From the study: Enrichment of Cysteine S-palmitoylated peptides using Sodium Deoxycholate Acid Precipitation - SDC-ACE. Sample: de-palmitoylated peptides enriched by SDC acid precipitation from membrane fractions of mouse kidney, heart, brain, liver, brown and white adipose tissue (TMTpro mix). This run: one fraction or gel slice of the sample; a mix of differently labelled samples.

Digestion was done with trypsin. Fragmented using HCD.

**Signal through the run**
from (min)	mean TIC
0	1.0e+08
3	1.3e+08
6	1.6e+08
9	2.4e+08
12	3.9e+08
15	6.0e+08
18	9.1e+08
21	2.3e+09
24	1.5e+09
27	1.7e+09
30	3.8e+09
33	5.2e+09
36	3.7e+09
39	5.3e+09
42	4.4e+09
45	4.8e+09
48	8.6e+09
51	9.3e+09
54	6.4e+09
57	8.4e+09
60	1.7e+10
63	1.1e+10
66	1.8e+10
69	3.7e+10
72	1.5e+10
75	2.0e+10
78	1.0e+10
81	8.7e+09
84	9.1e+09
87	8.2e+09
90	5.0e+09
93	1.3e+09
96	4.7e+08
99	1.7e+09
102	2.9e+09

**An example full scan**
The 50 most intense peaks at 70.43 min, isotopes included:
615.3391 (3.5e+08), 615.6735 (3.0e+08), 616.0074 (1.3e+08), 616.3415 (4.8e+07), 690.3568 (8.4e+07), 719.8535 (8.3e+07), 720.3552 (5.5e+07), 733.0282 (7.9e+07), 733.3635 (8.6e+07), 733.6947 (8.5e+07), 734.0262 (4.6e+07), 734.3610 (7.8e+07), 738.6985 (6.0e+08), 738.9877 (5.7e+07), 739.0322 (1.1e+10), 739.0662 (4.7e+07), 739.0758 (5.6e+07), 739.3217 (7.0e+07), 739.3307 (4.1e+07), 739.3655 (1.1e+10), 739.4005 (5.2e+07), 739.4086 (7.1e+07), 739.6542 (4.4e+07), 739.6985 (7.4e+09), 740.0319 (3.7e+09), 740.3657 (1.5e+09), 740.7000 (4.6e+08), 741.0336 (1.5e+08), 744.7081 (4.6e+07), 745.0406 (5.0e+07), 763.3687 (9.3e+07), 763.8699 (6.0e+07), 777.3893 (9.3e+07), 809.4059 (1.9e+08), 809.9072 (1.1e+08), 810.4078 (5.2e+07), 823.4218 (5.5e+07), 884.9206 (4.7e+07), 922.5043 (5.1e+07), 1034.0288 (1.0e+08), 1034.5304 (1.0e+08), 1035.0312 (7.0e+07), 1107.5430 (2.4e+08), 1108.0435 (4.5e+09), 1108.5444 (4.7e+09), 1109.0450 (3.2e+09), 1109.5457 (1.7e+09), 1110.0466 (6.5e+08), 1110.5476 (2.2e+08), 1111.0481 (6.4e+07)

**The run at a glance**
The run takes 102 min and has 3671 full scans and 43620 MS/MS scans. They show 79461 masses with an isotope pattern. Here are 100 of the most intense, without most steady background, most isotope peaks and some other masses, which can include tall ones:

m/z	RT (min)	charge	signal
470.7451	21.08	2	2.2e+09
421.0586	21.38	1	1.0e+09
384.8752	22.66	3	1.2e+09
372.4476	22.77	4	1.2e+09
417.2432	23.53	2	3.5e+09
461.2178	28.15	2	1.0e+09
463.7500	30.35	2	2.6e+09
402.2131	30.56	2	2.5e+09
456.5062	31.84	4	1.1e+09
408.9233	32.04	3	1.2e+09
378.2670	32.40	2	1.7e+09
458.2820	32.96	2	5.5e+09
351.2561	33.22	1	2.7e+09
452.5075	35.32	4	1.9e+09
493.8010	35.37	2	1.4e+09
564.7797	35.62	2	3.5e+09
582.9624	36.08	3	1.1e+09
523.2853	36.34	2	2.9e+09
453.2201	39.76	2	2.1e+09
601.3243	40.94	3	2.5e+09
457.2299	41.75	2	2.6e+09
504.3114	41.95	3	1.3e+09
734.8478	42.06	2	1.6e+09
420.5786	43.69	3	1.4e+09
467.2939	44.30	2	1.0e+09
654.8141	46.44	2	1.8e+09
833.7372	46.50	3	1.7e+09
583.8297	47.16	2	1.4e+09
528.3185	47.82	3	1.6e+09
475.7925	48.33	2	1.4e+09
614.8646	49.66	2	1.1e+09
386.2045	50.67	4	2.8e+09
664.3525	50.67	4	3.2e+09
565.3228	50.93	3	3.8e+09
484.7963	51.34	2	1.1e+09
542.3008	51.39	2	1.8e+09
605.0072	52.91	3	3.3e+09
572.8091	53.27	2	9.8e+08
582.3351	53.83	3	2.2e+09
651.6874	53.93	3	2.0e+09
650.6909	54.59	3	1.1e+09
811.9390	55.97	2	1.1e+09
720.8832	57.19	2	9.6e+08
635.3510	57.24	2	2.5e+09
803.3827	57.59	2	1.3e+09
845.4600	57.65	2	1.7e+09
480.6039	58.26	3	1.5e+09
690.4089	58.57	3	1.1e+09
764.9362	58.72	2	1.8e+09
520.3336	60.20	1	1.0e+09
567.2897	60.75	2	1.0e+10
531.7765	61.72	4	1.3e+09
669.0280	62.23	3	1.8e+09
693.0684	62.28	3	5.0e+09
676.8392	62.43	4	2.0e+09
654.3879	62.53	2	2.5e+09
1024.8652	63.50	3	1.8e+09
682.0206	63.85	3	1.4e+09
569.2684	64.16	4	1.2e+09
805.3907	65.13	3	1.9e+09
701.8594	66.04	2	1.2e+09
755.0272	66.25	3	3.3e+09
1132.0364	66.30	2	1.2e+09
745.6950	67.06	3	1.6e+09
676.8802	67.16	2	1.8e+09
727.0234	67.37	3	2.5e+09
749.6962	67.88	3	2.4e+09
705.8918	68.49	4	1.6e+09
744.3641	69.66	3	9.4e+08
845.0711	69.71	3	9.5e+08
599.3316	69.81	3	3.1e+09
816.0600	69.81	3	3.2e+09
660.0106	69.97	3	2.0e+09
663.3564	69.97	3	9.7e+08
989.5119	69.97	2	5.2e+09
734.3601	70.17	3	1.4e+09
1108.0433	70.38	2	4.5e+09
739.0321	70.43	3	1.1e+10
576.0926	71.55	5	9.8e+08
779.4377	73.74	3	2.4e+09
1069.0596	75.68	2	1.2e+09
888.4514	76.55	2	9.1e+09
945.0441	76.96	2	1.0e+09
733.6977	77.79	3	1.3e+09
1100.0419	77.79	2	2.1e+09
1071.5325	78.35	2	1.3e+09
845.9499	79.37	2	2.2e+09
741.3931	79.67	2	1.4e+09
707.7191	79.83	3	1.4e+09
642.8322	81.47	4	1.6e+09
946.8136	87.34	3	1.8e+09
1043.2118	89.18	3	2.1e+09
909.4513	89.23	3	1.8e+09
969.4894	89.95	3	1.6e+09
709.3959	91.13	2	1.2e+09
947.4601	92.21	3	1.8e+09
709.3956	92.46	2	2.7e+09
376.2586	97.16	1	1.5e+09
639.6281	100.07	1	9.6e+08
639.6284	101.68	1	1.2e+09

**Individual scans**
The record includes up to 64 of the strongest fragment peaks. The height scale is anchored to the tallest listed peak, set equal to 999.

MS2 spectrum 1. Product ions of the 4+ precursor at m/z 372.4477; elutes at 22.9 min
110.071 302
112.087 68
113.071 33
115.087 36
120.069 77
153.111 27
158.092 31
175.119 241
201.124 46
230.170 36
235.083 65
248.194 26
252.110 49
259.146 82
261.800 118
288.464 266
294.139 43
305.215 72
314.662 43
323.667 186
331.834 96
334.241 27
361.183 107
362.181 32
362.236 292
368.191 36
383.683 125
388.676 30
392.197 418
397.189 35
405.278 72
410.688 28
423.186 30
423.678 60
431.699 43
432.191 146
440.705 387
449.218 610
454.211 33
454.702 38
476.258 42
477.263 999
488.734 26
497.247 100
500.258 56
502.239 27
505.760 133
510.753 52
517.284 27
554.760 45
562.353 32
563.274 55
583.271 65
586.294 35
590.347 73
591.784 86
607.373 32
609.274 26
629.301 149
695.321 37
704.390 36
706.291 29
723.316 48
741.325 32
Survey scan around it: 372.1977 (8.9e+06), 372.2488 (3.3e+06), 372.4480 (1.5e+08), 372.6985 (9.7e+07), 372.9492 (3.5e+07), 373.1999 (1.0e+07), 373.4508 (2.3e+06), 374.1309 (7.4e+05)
Assigned peaks:
* 477.263 = b2
* 449.218 = y7++
* 392.197 = y6++
* 440.705 = y7-NH3++
* 110.071 = Imm-H
* 362.236 = b1
* 175.119 = y1
* 323.667 = y5++
* 629.301 = y5-NH3
* 505.760 = y8++
* 383.683 = y6-NH3++
* 261.800 = y6+++
* 361.183 = y3
* 497.247 = y8-NH3++
* 259.146 = y4++
* 590.347 = b3
* 305.215 = whole tag
* 112.087 = Imm-R-NH3
* 500.258 = y4-NH3
* 563.274 = y9++
* 252.110 = int NH
* 554.760 = y9-NH3++
* 314.662 = y5-H2O++
* 704.390 = b4
* 368.191 = precursor-NH3++++
* 562.353 = a3
* 158.092 = y1-NH3
* 334.241 = a1
* 517.284 = y4
Best match: [TMTpro]-GDINHERGER
Reliability: high
Other contenders: none

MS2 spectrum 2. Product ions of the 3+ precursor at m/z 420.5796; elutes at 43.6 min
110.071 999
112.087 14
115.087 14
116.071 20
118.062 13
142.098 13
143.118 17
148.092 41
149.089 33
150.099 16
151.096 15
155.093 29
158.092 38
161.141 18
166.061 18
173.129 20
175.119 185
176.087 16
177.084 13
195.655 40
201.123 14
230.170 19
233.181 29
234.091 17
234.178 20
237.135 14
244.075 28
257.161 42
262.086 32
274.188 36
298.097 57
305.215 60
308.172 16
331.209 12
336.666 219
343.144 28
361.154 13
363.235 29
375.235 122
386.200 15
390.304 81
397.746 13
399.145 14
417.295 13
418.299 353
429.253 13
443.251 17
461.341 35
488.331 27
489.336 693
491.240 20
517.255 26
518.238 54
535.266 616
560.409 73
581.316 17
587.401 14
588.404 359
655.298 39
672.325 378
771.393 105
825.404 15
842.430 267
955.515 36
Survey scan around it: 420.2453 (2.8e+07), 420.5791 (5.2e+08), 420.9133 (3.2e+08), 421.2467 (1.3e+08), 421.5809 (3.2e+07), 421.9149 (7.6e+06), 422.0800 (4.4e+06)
Assigned peaks:
* 110.071 = Imm-H
* 489.336 = b2
* 535.266 = y4
* 672.325 = y5
* 588.404 = b3
* 418.299 = b1
* 842.430 = y7
* 336.666 = y5++
* 175.119 = y1
* 375.235 = y3
* 771.393 = y6
* 390.304 = a1
* 560.409 = a3
* 305.215 = whole tag
* 298.097 = int HC[Carbamidomethyl]
* 518.238 = y4-NH3
* 257.161 = y2-NH3
* 655.298 = y5-NH3
* 158.092 = y1-NH3
* 274.188 = y2
* 461.341 = a2
* 262.086 = int C[Carbamidomethyl]T
* 363.235 = b4++
* 244.075 = int C[Carbamidomethyl]T-H2O
* 343.144 = int C[Carbamidomethyl]TV-H2O
* 517.255 = y4-H2O
* 173.129 = int TV-CO
* 443.251 = b5++
* 234.091 = int C[Carbamidomethyl]T-CO
* 308.172 = int AVH
* 386.200 = y6++
* 825.404 = y7-NH3
* 112.087 = Imm-R-NH3
* 237.135 = int VH
* 201.123 = int TV
* 399.145 = int HC[Carbamidomethyl]T
* 361.154 = int C[Carbamidomethyl]TV
Best match: [TMTpro]-IAVHC[Carbamidomethyl]TVR
Reliability: high
Other contenders: none

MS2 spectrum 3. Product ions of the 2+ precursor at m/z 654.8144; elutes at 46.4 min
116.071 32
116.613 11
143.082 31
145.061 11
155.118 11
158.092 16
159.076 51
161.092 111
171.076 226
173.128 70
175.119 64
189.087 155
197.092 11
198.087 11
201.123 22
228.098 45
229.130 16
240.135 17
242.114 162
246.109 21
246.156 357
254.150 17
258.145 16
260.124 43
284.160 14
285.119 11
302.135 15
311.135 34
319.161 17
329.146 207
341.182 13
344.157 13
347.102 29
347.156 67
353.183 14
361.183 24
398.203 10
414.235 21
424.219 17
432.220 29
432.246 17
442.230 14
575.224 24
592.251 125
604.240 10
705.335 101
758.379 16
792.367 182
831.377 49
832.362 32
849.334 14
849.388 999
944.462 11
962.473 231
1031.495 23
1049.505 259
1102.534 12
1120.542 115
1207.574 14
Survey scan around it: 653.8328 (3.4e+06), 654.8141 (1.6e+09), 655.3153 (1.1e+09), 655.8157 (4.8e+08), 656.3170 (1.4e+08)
Assigned peaks:
* 849.388 = y8
* 246.156 = y2
* 1049.505 = y10
* 962.473 = y9
* 171.076 = b2-H2O
* 329.146 = b4-H2O
* 792.367 = y7
* 242.114 = b3-H2O
* 189.087 = b2
* 592.251 = y5
* 1120.542 = y11
* 161.092 = a2
* 705.335 = y6
* 173.128 = int SI-CO
* 347.156 = b4
* 175.119 = y1
* 159.076 = int SA
* 831.377 = y8-H2O
* 228.098 = int SAS-H2O
* 260.124 = b3
* 832.362 = y8-NH3
* 432.220 = y4
* 347.102 = int C[Carbamidomethyl]AD
* 575.224 = y5-NH3
* 361.183 = y3
* 1031.495 = y10-H2O
* 201.123 = int SI
* 246.109 = int SAS
* 240.135 = int SIG-H2O
* 319.161 = a4
* 258.145 = int SIG
* 229.130 = y2-NH3
* 158.092 = y1-NH3
* 442.230 = b5-H2O
* 1207.574 = y12
* 344.157 = y3-NH3
* 1102.534 = y11-H2O
* 944.462 = y9-H2O
* 145.061 = int GS
Best match: TSASIGSLC[Carbamidomethyl]ADAR
Reliability: high
Other contenders: none

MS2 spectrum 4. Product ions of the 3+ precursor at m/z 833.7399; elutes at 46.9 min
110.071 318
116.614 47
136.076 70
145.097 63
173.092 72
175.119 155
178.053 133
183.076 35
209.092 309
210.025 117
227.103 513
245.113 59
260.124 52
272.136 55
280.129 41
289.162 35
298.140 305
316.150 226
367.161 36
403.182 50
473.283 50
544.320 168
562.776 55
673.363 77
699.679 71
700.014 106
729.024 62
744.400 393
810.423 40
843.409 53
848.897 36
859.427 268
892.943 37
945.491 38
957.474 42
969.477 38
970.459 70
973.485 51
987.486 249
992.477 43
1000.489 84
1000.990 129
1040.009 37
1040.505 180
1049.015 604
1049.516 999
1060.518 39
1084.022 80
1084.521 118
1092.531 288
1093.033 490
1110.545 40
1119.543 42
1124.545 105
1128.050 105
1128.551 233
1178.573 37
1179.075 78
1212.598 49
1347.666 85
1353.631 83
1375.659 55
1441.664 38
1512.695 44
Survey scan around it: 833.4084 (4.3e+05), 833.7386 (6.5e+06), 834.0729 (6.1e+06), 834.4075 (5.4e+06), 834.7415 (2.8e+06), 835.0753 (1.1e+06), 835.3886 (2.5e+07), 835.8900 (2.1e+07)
Assigned peaks:
* 1049.516 = y18++ isotope
* 1049.015 = y18++
* 227.103 = b2-H2O
* 1093.033 = y19++ isotope
* 744.400 = y7
* 110.071 = Imm-H
* 298.140 = b3-H2O
* 1092.531 = y19++
* 859.427 = y8
* 987.486 = y9
* 1128.551 = y20++ isotope
* 316.150 = b3
* 1040.505 = y18-NH3++
* 544.320 = y5
* 175.119 = y1
* 1000.990 = y17++ isotope
* 1084.521 = y19-NH3++ isotope
* 1128.050 = y20++
* 1124.545 = y10
* 1347.666 = a12
* 1000.489 = y17++
* 1084.022 = y19-NH3++
* 1179.075 = y21++ isotope
* 673.363 = y6
* 173.092 = int TA
* 136.076 = Imm-Y
* 970.459 = y9-NH3
* 145.097 = int TA-CO
* 245.113 = b2
* 1375.659 = b12
* 272.136 = y2-NH3
* 562.776 = y10++
* 843.409 = y14++
* 260.124 = int TAS
* 403.182 = b4
* 473.283 = y4
* 1212.598 = b11
* 1119.543 = y20-NH3++
* 969.477 = y9-H2O
* 892.943 = y15++
* 1040.009 = y18-H2O++
* 1178.573 = y21++
* 289.162 = y2
Best match: [Acetyl]-TTASPSQVRQNYHQDAEAAINR
Reliability: high
Other contenders: none

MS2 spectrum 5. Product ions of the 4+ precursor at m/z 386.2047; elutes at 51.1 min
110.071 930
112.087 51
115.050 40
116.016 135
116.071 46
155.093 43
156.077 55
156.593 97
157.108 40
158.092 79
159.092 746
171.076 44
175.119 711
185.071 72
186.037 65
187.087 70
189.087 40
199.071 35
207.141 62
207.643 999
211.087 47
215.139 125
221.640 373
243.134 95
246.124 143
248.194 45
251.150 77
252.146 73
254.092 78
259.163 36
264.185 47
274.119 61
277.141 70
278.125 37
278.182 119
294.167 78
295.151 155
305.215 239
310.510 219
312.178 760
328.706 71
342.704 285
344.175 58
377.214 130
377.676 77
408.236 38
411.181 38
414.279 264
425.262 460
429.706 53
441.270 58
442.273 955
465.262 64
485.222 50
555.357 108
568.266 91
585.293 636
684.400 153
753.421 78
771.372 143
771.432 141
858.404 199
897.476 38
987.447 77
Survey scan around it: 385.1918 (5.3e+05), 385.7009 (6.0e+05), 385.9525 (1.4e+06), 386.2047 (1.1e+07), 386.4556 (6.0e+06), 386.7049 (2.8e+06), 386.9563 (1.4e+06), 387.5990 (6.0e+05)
Assigned peaks:
* 442.273 = b1
* 110.071 = Imm-H
* 312.178 = y2
* 159.092 = Imm-W
* 175.119 = y1
* 585.293 = y4
* 425.262 = y3
* 221.640 = b1++
* 342.704 = b3++
* 414.279 = a1
* 305.215 = whole tag
* 858.404 = y6
* 295.151 = y2-NH3
* 684.400 = b3
* 246.124 = int SW-CO
* 771.372 = y5
* 771.432 = b4
* 377.214 = b4-H2O++
* 215.139 = int LE-CO
* 278.182 = b2++
* 555.357 = b2
* 156.593 = y2++
* 243.134 = int LE
* 568.266 = y4-NH3
* 158.092 = y1-NH3
* 753.421 = b4-H2O
* 294.167 = y2-H2O
* 251.150 = int IH
* 377.676 = y5-NH3++
* 987.447 = y7
* 274.119 = int SW
* 429.706 = y6++
* 112.087 = Imm-R-NH3
* 485.222 = y7-H2O++
* 157.108 = y1-H2O
* 408.236 = y3-NH3
* 411.181 = int C[Carbamidomethyl]IH
Best match: [TMTpro]-HLESWC[Carbamidomethyl]IHR
Reliability: high
Other contenders: none

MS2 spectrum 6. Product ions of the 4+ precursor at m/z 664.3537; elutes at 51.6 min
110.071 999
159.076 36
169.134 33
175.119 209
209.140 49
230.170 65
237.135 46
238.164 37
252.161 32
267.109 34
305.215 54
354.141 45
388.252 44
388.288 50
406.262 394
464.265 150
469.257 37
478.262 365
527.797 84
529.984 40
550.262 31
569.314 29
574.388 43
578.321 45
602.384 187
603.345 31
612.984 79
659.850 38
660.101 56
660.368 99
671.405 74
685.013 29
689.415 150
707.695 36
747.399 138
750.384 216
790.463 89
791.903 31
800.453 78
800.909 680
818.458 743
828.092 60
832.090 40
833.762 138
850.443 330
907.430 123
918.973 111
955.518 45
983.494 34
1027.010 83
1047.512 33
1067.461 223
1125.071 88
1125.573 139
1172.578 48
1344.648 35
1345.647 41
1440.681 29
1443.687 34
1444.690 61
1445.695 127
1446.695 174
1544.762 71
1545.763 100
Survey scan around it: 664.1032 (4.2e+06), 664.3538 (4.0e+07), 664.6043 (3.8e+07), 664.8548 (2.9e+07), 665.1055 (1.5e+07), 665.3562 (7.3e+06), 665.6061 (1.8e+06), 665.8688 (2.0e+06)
Assigned peaks:
* 110.071 = Imm-H
* 818.458 = b5
* 800.909 = y11++
* 406.262 = b1
* 478.262 = b6++
* 850.443 = y12++
* 1067.461 = y9
* 750.384 = y10++
* 175.119 = y1
* 602.384 = b3
* 689.415 = b4
* 1125.573 = y17++ isotope
* 747.399 = y7
* 907.430 = y8
* 918.973 = y13++
* 660.368 = y6
* 790.463 = a5
* 1125.071 = y17++
* 527.797 = b7++
* 1027.010 = y15++
* 612.984 = y13+++
* 800.453 = b5-H2O
* 671.405 = b4-H2O
* 660.101 = precursor-NH3++++
* 305.215 = whole tag
* 209.140 = int HV-CO
* 237.135 = int HV
* 354.141 = int SEH
* 578.321 = b8++
* 955.518 = b6
* 574.388 = a3
* 529.984 = b9+++
* 659.850 = precursor-H2O++++
* 469.257 = b6-H2O++
* 267.109 = int EH
* 983.494 = y14++
* 791.903 = y11-H2O++
* 603.345 = y5
* 550.262 = int PVSEH
* 685.013 = y15+++
* 569.314 = b8-H2O++
Best match: [TMTpro]-TPVSEHVTK[TMTpro]C[Carbamidomethyl]C[Carbamidomethyl]SGSLVER
Reliability: high
Other contenders: none

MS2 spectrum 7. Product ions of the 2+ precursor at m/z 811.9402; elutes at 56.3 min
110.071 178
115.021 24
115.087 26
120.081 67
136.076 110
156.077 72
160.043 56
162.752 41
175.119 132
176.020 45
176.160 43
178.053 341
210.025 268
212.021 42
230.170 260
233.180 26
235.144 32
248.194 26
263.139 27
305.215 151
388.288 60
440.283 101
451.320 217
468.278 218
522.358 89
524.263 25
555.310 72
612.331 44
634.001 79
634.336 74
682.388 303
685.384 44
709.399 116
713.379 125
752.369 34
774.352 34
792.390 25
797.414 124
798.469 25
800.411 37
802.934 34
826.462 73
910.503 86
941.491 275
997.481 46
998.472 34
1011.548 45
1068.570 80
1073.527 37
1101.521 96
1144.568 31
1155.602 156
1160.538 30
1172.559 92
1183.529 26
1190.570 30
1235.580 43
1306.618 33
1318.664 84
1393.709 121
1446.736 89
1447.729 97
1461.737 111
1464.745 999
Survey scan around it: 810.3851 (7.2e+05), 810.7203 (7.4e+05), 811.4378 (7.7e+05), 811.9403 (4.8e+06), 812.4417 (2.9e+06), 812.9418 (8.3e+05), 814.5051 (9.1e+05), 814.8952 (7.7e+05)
Assigned peaks:
* 682.388 = y3
* 941.491 = b6
* 468.278 = b1
* 451.320 = y1
* 1155.602 = y8
* 305.215 = whole tag
* 713.379 = b4
* 797.414 = y4
* 136.076 = Imm-Y
* 440.283 = a1
* 1101.521 = b7
* 1172.559 = b8
* 522.358 = y2
* 910.503 = y5
* 1068.570 = y7
* 826.462 = b5
* 555.310 = b2
* 1011.548 = y6
* 612.331 = b3
* 685.384 = a4
* 1073.527 = a7
* 802.934 = precursor-H2O++
* 1144.568 = a8
* 798.469 = a5
Best match: [TMTpro]-YSGTLDC[Carbamidomethyl]AK[TMTpro]
Reliability: high
Other contenders: none

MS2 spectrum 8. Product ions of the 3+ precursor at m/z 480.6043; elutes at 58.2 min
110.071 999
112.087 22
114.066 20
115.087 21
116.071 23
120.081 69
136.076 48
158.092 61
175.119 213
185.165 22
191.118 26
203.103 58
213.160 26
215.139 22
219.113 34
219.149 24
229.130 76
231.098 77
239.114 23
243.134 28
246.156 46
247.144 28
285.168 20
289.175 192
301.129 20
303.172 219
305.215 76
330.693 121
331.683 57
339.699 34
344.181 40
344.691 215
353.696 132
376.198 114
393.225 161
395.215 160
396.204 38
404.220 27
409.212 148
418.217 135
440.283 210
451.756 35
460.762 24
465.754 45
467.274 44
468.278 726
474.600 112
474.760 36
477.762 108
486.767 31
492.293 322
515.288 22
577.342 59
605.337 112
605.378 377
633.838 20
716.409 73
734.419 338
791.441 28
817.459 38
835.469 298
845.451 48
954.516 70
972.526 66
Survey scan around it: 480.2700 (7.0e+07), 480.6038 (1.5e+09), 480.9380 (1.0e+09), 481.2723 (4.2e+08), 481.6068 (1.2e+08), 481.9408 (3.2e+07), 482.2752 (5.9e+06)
Assigned peaks:
* 110.071 = Imm-H
* 468.278 = b1
* 605.378 = y5
* 734.419 = y6
* 492.293 = y4
* 835.469 = y7
* 303.172 = b2++
* 344.691 = b3-H2O++
* 175.119 = y1
* 440.283 = a1
* 393.225 = y3
* 409.212 = b4-H2O++
* 418.217 = b4++
* 353.696 = b3++
* 376.198 = y3-NH3
* 474.600 = precursor-H2O+++
* 605.337 = b2
* 477.762 = y8-H2O++
* 231.098 = int TE
* 305.215 = whole tag
* 229.130 = y2-NH3
* 716.409 = y6-H2O
* 954.516 = y8-H2O
* 120.081 = Imm-F
* 972.526 = y8
* 158.092 = y1-NH3
* 577.342 = a2
* 203.103 = int TE-CO
* 136.076 = Imm-Y
* 246.156 = y2
* 465.754 = b5-H2O++
* 344.181 = int TEI
* 817.459 = y7-H2O
* 474.760 = b5++
* 219.113 = int FA
* 486.767 = y8++
* 247.144 = int VF
* 243.134 = int EI
* 191.118 = int FA-CO
* 213.160 = int IV
* 219.149 = int VF-CO
* 239.114 = int HT
* 215.139 = int EI-CO
* 515.288 = b6-H2O++
* 112.087 = Imm-R-NH3
* 185.165 = int IV-CO
Best match: [TMTpro]-YHTEIVFAR
Reliability: high
Other contenders: none

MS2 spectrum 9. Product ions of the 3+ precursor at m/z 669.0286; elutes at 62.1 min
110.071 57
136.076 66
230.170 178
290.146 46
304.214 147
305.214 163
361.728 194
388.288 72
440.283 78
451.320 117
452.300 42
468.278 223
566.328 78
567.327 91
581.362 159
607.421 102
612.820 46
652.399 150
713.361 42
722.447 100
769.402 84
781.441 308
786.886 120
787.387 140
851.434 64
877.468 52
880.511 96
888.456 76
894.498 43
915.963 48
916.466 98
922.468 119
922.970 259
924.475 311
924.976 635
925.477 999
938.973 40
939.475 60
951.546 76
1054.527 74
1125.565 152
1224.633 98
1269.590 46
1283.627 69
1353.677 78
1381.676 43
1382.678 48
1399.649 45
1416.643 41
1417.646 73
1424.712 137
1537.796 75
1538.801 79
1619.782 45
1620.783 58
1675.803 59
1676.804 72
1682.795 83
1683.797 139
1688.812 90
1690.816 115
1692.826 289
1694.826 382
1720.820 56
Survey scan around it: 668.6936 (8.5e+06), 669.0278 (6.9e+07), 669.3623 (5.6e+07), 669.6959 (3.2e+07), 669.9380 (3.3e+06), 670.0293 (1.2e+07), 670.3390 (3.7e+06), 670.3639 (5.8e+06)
Assigned peaks:
* 781.441 = b4
* 468.278 = b1
* 361.728 = y3++
* 305.214 = whole tag
* 581.362 = b2
* 1125.565 = y7
* 652.399 = b3
* 304.214 = y2++
* 1424.712 = y10
* 451.320 = y1
* 607.421 = y2
* 722.447 = y3
* 1224.633 = y8
* 880.511 = b5
* 769.402 = y11++
* 1538.801 = y11 isotope
* 440.283 = a1
* 1353.677 = y9
* 951.546 = b6
* 1537.796 = y11
* 1054.527 = y6
* 1283.627 = b9
* 136.076 = Imm-Y
* 877.468 = y5-NH3
* 612.820 = y8++
* 894.498 = y5
Best match: [TMTpro]-YLAEVAC[Carbamidomethyl]GDDRK[TMTpro]
Reliability: high
Other contenders: none

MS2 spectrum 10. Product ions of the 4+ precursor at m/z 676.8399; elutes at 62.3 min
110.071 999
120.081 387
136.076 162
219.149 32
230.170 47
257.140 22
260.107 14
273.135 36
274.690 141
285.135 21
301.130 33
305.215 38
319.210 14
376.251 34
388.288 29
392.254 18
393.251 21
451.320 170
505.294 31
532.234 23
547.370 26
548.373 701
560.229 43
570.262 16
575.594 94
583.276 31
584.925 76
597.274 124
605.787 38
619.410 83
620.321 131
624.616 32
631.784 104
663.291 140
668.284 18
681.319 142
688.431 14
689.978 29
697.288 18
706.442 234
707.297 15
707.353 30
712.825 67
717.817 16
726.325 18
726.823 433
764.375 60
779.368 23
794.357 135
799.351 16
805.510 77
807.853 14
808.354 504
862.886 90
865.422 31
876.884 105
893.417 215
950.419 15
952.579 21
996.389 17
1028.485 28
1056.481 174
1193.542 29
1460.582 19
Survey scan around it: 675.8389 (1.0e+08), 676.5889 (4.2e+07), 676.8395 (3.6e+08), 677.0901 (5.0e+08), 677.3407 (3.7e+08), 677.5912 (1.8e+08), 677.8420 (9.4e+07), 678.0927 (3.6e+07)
Assigned peaks:
* 110.071 = Imm-H
* 548.373 = y2
* 808.354 = b11++
* 726.823 = b10++
* 120.081 = Imm-F
* 706.442 = y4
* 893.417 = b6
* 1056.481 = b7
* 451.320 = y1
* 136.076 = Imm-Y
* 274.690 = y2++
* 620.321 = b3
* 597.274 = b8++
* 876.884 = b12++
* 619.410 = y3
* 805.510 = y5
* 584.925 = b12+++
* 764.375 = b5
* 560.229 = int YHC[Carbamidomethyl]V
* 305.215 = whole tag
* 273.135 = int YH-CO
* 376.251 = b1
* 301.130 = int YH
* 505.294 = b2
* 865.422 = a6
* 707.353 = b4
* 1193.542 = b8
* 1028.485 = a7
* 257.140 = int HF-CO
* 285.135 = int HF
* 952.579 = y6
* 668.284 = b9-H2O++
* 717.817 = b10-H2O++
* 799.351 = b11-H2O++
* 950.419 = b13++
* 688.431 = y4-H2O
* 260.107 = int C[Carbamidomethyl]V
Best match: [TMTpro]-AEDSGEYHC[Carbamidomethyl]VYHFVSAPK[TMTpro]
Reliability: high
Other contenders: none

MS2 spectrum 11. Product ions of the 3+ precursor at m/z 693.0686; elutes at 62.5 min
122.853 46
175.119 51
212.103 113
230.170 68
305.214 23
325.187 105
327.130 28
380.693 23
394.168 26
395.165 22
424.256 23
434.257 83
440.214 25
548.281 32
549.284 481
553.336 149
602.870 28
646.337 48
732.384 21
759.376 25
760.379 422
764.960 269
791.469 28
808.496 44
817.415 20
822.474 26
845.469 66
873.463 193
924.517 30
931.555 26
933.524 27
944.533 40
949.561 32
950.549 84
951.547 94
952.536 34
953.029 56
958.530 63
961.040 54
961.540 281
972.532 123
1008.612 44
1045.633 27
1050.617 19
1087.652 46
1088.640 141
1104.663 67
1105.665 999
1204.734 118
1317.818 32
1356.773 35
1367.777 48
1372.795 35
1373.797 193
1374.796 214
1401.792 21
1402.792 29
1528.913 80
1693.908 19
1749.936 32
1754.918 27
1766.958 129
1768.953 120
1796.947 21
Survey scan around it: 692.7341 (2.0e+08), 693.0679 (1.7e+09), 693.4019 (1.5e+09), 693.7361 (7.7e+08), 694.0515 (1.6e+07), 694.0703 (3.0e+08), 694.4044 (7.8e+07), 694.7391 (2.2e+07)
Assigned peaks:
* 1105.665 = y7
* 549.284 = b2
* 760.379 = b4
* 764.960 = y11++
* 873.463 = b5
* 553.336 = y7++
* 1088.640 = y7-NH3
* 972.532 = b6
* 1204.734 = y8
* 212.103 = int PN
* 325.187 = int PNL
* 434.257 = b1
* 1528.913 = y11
* 845.469 = a5
* 175.119 = y1
* 646.337 = b3
* 1087.652 = y7-H2O
* 1008.612 = y6
* 808.496 = y4
* 944.533 = a6
* 1317.818 = y9
* 602.870 = y8++
* 327.130 = int DPN
* 791.469 = y4-NH3
* 931.555 = int PSISNK[TMTpro]
* 822.474 = y12++
* 440.214 = int DPNL
* 305.214 = whole tag
* 424.256 = int PNLV
* 732.384 = a4
Best match: [TMTpro]-EDPNLVPSISNK[TMTpro]R
Reliability: high
Other contenders: none

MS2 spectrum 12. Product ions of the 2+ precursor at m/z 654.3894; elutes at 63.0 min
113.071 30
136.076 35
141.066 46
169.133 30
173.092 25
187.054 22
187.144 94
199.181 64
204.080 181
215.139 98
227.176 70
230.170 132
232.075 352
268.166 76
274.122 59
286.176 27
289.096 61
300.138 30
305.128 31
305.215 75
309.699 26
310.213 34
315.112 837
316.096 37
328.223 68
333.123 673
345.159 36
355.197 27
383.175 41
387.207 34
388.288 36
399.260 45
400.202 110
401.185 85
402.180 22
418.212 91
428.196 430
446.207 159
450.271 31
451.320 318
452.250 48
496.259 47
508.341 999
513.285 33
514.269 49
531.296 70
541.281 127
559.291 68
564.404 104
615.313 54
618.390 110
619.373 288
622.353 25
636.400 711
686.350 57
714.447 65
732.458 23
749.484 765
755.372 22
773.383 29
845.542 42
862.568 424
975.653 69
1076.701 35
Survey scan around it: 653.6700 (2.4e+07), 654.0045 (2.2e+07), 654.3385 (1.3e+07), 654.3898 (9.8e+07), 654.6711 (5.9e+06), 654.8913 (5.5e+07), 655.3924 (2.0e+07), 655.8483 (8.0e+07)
Assigned peaks:
* 508.341 = y2
* 315.112 = b3-H2O
* 749.484 = y4
* 636.400 = y3
* 333.123 = b3
* 428.196 = b4-H2O
* 862.568 = y5
* 232.075 = b2
* 451.320 = y1
* 619.373 = y3-NH3
* 204.080 = a2
* 446.207 = b4
* 541.281 = b5-H2O
* 618.390 = y3-H2O
* 215.139 = int TI
* 187.144 = int TI-CO
* 418.212 = a4
* 268.166 = int ATI-H2O
* 305.215 = whole tag
* 227.176 = int IL
* 531.296 = a5
* 975.653 = y6
* 559.291 = b5
* 328.223 = int TIL
* 199.181 = int IL-CO
* 399.260 = int ATIL
* 845.542 = y5-NH3
* 1076.701 = y7
* 310.213 = int TIL-H2O
* 305.128 = a3
* 286.176 = int ATI
* 173.092 = int AT
* 732.458 = y4-NH3
Best match: C[Carbamidomethyl]ATILLQGK[TMTpro]
Reliability: high
Other contenders: none

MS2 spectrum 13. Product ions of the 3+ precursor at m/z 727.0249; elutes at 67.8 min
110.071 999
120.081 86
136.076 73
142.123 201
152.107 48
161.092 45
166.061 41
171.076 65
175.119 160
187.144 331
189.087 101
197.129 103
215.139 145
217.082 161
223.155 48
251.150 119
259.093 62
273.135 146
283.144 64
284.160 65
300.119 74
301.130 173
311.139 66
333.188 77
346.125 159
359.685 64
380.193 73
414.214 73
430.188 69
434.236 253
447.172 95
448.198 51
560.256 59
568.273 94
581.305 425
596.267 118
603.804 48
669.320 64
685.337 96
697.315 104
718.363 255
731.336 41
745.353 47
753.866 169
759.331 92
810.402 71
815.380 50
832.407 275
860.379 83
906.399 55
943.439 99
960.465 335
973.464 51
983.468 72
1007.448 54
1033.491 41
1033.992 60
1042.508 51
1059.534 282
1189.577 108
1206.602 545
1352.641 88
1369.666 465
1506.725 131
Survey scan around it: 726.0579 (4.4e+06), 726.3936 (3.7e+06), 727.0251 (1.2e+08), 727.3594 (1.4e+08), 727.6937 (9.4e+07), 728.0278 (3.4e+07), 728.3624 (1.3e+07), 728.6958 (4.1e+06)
Assigned peaks:
* 110.071 = Imm-H
* 1206.602 = y10
* 1369.666 = y11
* 581.305 = y5
* 960.465 = y8
* 187.144 = a2
* 1059.534 = y9
* 832.407 = y7
* 718.363 = y6
* 434.236 = y4
* 301.130 = int HY
* 753.866 = y12++
* 217.082 = int SE
* 175.119 = y1
* 346.125 = int SEE
* 273.135 = int HY-CO
* 215.139 = b2
* 1506.725 = y12
* 251.150 = int LH
* 1189.577 = y10-NH3
* 197.129 = b2-H2O
* 189.087 = int TS
* 943.439 = y8-NH3
* 685.337 = y11++
* 447.172 = int TSEE
* 1352.641 = y11-NH3
* 120.081 = Imm-F
* 333.188 = y3
* 380.193 = int ELH
* 414.214 = int LHY
* 136.076 = Imm-Y
* 810.402 = b7
* 311.139 = int YF
* 171.076 = int TS-H2O
* 284.160 = b3-H2O
* 283.144 = int YF-CO
* 359.685 = y6++
* 259.093 = int EE
* 1033.992 = y17++ isotope
* 560.256 = b5
* 448.198 = int HYF
* 973.464 = b8
* 1042.508 = y9-NH3
* 815.380 = y7-NH3
* 223.155 = int LH-CO
* 603.804 = y10++
* 745.353 = y12-NH3++
* 161.092 = int TS-CO
* 1033.491 = y17++
Best match: ITSEELHYFVQNHFTSAR
Reliability: high
Other contenders: none

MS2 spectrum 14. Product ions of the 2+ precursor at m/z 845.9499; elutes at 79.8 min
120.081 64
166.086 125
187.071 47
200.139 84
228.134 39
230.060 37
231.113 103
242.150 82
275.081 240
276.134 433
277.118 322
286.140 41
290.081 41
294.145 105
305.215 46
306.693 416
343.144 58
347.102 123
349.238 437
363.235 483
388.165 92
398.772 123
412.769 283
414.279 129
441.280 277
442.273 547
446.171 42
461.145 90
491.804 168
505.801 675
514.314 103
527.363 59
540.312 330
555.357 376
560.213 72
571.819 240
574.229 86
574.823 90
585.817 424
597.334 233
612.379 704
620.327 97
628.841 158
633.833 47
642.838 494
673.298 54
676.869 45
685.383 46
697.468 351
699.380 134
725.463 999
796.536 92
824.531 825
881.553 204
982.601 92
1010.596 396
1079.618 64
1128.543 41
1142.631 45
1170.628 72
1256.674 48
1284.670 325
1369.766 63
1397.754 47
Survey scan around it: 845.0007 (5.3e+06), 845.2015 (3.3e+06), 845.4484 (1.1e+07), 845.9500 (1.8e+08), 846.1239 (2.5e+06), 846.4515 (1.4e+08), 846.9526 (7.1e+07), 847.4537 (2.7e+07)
Assigned peaks:
* 725.463 = b4
* 824.531 = b5
* 612.379 = b3
* 505.801 = b7++
* 442.273 = b1
* 642.838 = b9++
* 276.134 = y2-H2O
* 585.817 = b8++
* 1010.596 = b7
* 555.357 = b2
* 697.468 = a4
* 1284.670 = b9
* 277.118 = y2-NH3
* 441.280 = b6++
* 275.081 = int C[Carbamidomethyl]N
* 881.553 = b6
* 699.380 = b10++
* 414.279 = a1
* 166.086 = y1
* 347.102 = int GEC[Carbamidomethyl]
* 294.145 = y2
* 388.165 = int C[Carbamidomethyl]NI
* 796.536 = a5
* 982.601 = a7
* 461.145 = int GEC[Carbamidomethyl]N
* 200.139 = int NI-CO
* 242.150 = int IQ
* 1170.628 = b8
* 120.081 = Imm-F
* 1369.766 = a10
* 527.363 = a2
* 1256.674 = a9
* 187.071 = int GE
* 633.833 = b9-H2O++
* 1397.754 = b10
* 305.215 = whole tag
* 1142.631 = a8
* 446.171 = int VGEC[Carbamidomethyl]
* 290.081 = int EC[Carbamidomethyl]
* 286.140 = int VGE
* 228.134 = int NI
Best match: [TMTpro]-HLGIVGEC[Carbamidomethyl]NIQF
Reliability: high
Other contenders: none

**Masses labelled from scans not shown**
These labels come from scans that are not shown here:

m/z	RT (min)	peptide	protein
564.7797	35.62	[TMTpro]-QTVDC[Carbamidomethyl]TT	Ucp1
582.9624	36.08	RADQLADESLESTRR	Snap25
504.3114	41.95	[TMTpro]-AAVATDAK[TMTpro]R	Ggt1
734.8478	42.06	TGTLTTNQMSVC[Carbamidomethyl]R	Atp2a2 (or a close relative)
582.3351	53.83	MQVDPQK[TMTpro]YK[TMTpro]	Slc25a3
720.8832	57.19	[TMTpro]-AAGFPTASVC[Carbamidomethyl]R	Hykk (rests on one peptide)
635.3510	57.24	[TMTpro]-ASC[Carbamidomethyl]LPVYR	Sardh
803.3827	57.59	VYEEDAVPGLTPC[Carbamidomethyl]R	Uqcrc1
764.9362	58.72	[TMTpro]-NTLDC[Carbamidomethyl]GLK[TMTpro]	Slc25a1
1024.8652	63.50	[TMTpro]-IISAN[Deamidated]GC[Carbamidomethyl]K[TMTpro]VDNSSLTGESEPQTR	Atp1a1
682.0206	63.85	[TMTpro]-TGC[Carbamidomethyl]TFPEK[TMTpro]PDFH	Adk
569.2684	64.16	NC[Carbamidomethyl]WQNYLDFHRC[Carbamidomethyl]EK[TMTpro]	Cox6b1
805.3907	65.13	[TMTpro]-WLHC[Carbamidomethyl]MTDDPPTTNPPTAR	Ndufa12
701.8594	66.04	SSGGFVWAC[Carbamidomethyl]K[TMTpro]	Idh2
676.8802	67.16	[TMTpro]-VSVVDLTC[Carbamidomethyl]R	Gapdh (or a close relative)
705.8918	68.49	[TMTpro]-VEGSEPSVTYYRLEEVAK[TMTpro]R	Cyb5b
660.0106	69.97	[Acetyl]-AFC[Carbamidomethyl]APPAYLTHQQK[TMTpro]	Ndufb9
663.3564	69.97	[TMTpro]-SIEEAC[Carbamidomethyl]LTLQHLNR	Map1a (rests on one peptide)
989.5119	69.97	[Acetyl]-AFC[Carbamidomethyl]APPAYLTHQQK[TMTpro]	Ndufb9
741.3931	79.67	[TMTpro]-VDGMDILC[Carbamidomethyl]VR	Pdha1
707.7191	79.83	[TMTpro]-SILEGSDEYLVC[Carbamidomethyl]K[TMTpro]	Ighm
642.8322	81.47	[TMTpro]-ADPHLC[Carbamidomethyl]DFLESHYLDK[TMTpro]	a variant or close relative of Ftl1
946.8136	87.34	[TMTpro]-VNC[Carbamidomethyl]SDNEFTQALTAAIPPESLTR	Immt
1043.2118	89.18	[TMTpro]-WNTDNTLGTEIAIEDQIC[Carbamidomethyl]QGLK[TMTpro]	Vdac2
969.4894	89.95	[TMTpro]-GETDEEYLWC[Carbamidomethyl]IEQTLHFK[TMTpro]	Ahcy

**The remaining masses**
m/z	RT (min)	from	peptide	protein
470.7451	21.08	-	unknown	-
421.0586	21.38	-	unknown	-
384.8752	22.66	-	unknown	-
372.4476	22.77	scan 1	[TMTpro]-GDINHERGER	Atp1b1
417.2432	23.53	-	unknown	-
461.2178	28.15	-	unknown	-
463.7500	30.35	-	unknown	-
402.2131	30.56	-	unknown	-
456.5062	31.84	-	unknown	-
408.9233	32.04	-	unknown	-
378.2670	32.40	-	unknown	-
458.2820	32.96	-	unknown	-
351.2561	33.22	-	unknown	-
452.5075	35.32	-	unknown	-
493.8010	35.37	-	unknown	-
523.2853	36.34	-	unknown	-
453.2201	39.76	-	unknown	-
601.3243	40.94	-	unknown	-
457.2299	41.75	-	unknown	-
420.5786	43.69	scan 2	[TMTpro]-IAVHC[Carbamidomethyl]TVR	Rpl11
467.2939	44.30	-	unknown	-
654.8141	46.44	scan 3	TSASIGSLC[Carbamidomethyl]ADAR	Plp1
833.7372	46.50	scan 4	[Acetyl]-TTASPSQVRQNYHQDAEAAINR	Fth1
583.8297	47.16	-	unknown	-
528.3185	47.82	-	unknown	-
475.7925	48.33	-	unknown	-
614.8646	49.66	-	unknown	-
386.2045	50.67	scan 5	[TMTpro]-HLESWC[Carbamidomethyl]IHR	Ndufb9
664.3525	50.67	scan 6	[TMTpro]-TPVSEHVTK[TMTpro]C[Carbamidomethyl]C[Carbamidomethyl]SGSLVER	Alb
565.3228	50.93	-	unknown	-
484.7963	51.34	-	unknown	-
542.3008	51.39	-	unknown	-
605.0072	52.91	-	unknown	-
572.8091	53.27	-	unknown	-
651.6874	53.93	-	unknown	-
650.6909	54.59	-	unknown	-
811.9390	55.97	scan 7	[TMTpro]-YSGTLDC[Carbamidomethyl]AK[TMTpro]	Slc25a20
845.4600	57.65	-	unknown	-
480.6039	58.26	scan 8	[TMTpro]-YHTEIVFAR	Atp1a1
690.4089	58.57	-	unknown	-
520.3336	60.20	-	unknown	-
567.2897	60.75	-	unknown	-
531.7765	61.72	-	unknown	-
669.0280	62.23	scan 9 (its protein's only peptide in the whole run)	[TMTpro]-YLAEVAC[Carbamidomethyl]GDDRK[TMTpro]	Ywhaq (rests on one peptide)
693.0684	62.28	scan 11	[TMTpro]-EDPNLVPSISNK[TMTpro]R	Cox5b
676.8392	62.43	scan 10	[TMTpro]-AEDSGEYHC[Carbamidomethyl]VYHFVSAPK[TMTpro]	Nptn
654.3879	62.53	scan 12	C[Carbamidomethyl]ATILLQGK[TMTpro]	Atp1a3
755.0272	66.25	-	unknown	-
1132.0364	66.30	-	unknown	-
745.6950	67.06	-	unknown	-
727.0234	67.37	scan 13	ITSEELHYFVQNHFTSAR	Uqcrc2
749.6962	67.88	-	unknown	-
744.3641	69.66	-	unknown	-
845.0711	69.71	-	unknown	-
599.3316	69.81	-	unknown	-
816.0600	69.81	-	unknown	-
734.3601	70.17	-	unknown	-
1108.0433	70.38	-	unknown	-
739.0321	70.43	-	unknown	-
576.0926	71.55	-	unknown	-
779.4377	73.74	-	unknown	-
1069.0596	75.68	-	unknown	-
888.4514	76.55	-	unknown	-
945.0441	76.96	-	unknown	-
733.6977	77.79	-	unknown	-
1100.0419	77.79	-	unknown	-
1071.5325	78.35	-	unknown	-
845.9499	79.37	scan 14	[TMTpro]-HLGIVGEC[Carbamidomethyl]NIQF	Cps1
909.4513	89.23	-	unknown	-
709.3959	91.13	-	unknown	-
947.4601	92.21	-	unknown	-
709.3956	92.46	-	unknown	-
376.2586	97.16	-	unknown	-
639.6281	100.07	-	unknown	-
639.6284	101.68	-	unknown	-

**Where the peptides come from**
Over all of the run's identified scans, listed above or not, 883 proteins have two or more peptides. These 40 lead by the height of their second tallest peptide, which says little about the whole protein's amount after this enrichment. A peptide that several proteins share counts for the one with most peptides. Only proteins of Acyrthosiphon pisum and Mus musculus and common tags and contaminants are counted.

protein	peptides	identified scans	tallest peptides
NADH dehydrogenase [ubiquinone] 1 beta subcomplex subunit 9 (Ndufb9, Q9CQJ8)	4	15	5.2e+09 2.8e+09 6.1e+06
Sodium/potassium-transporting ATPase subunit alpha-1 (Atp1a1, Q8VDN2)	39	85	1.8e+09 1.5e+09 8.5e+08
Albumin (Alb, P07724)	10	41	3.2e+09 9.2e+08 6.6e+08
Carbamoyl-phosphate synthase [ammonia], mitochondrial (Cps1, Q8C196)	25	61	2.2e+09 7.8e+08 7.1e+08
Solute carrier family 25 member 3 (Slc25a3, Q8VEM8)	12	31	2.2e+09 6.7e+08 7.5e+07
Non-selective voltage-gated ion channel VDAC2 (Vdac2, Q60930)	9	37	2.1e+09 6.5e+08 2.6e+08
Cytochrome c oxidase subunit 5B, mitochondrial (Cox5b, P19536)	6	24	5.0e+09 6.0e+08 5.7e+08
Dihydrolipoyl dehydrogenase, mitochondrial (Dld, O08749)	4	11	8.6e+08 5.4e+08 1.0e+07
Adenosylhomocysteinase (Ahcy, P50247)	6	9	1.6e+09 5.3e+08 2.8e+07
Titin (Ttn, A2ASS6)	180	260	6.2e+08 5.2e+08 3.5e+08
Sodium/potassium-transporting ATPase subunit alpha-3 (Atp1a3, Q6PIC6)	18	35	2.5e+09 4.9e+08 4.2e+08
Sarcoplasmic/endoplasmic reticulum calcium ATPase 2 (Atp2a2, O55143)	30	76	1.6e+09 4.6e+08 1.0e+08
Cytochrome b-c1 complex subunit 1, mitochondrial (Uqcrc1, Q9CZ13)	17	39	1.3e+09 4.3e+08 1.2e+08
Sarcosine dehydrogenase, mitochondrial (Sardh, Q99LB7)	13	33	2.5e+09 4.2e+08 4.1e+08
N-acyl-aromatic-L-amino acid amidohydrolase (carboxylate-forming) (Acy3, Q91XE4)	5	15	5.7e+08 3.9e+08 5.1e+07
Acyl-coenzyme A synthetase ACSM2, mitochondrial (Acsm2, Q8K0L3)	12	25	7.2e+08 3.8e+08 3.4e+08
Aldehyde dehydrogenase, mitochondrial (Aldh2, P47738)	13	20	4.3e+08 3.1e+08 9.1e+07
Aconitate hydratase, mitochondrial (Aco2, Q99KI0)	14	35	3.6e+09 3.0e+08 1.8e+08
Isocitrate dehydrogenase [NADP], mitochondrial (Idh2, P54071)	6	8	1.2e+09 2.9e+08 6.8e+06
ADP/ATP translocase 1 (Slc25a4, P48962)	17	38	8.7e+08 2.8e+08 8.0e+07
Glycerol-3-phosphate dehydrogenase, mitochondrial (Gpd2, Q64521)	11	17	8.1e+08 2.8e+08 7.5e+07
Fatty acid synthase (Fasn, P19096)	30	42	7.3e+08 2.5e+08 6.1e+07
Succinate dehydrogenase [ubiquinone] flavoprotein subunit, mitochondrial (Sdha, Q8K2B3)	16	32	4.8e+08 2.5e+08 5.6e+07
Cytochrome b-c1 complex subunit 2, mitochondrial (Uqcrc2, Q9DB77)	15	37	2.5e+09 2.0e+08 1.2e+08
Ferritin heavy chain (Fth1, P09528)	8	30	1.7e+09 2.0e+08 1.2e+08
AP-1 complex subunit beta-1 (Ap1b1, O35643)	10	15	2.3e+08 2.0e+08 5.5e+07
Trypsin (P00761, Sus scrofa), a common contaminant	7	10	3.5e+08 2.0e+08 8.8e+07
Cytochrome c oxidase subunit 6B1 (Cox6b1, P56391)	5	17	1.2e+09 1.9e+08 9.6e+07
Tubulin alpha-1A chain (Tuba1a, P68369) (or a close relative)	12	31	4.2e+08 1.8e+08 7.1e+07
Pyruvate carboxylase, mitochondrial (Pc, Q05920)	12	23	1.9e+08 1.6e+08 1.4e+08
Large ribosomal subunit protein uL4 (Rpl4, Q9D8E6)	5	7	7.5e+08 1.6e+08 6.4e+07
Malate dehydrogenase, mitochondrial (Mdh2, P08249)	4	7	1.8e+08 1.6e+08 4.3e+07
Neuroplastin (Nptn, P97300)	6	20	2.0e+09 1.5e+08 1.1e+08
Golgi apparatus protein 1 (Glg1, Q61543)	9	16	2.3e+08 1.4e+08 7.6e+07
Isocitrate dehydrogenase [NADP] cytoplasmic (Idh1, O88844)	7	14	6.8e+08 1.4e+08 7.9e+07
Electron transfer flavoprotein-ubiquinone oxidoreductase, mitochondrial (Etfdh, Q921G7)	8	12	1.5e+08 1.4e+08 4.2e+07
Sorbitol dehydrogenase (Sord, Q64442)	7	12	8.1e+08 1.4e+08 6.8e+07
2,4-dienoyl-CoA reductase [(3E)-enoyl-CoA-producing], mitochondrial (Decr1, Q9CQ62)	7	11	1.7e+08 1.4e+08 1.2e+08
Acyl-protein thioesterase 2 (Lypla2, Q9WTL7)	3	5	3.2e+08 1.4e+08 4.8e+06
Glutamine synthetase (Glul, P15105)	10	16	2.9e+08 1.3e+08 1.0e+08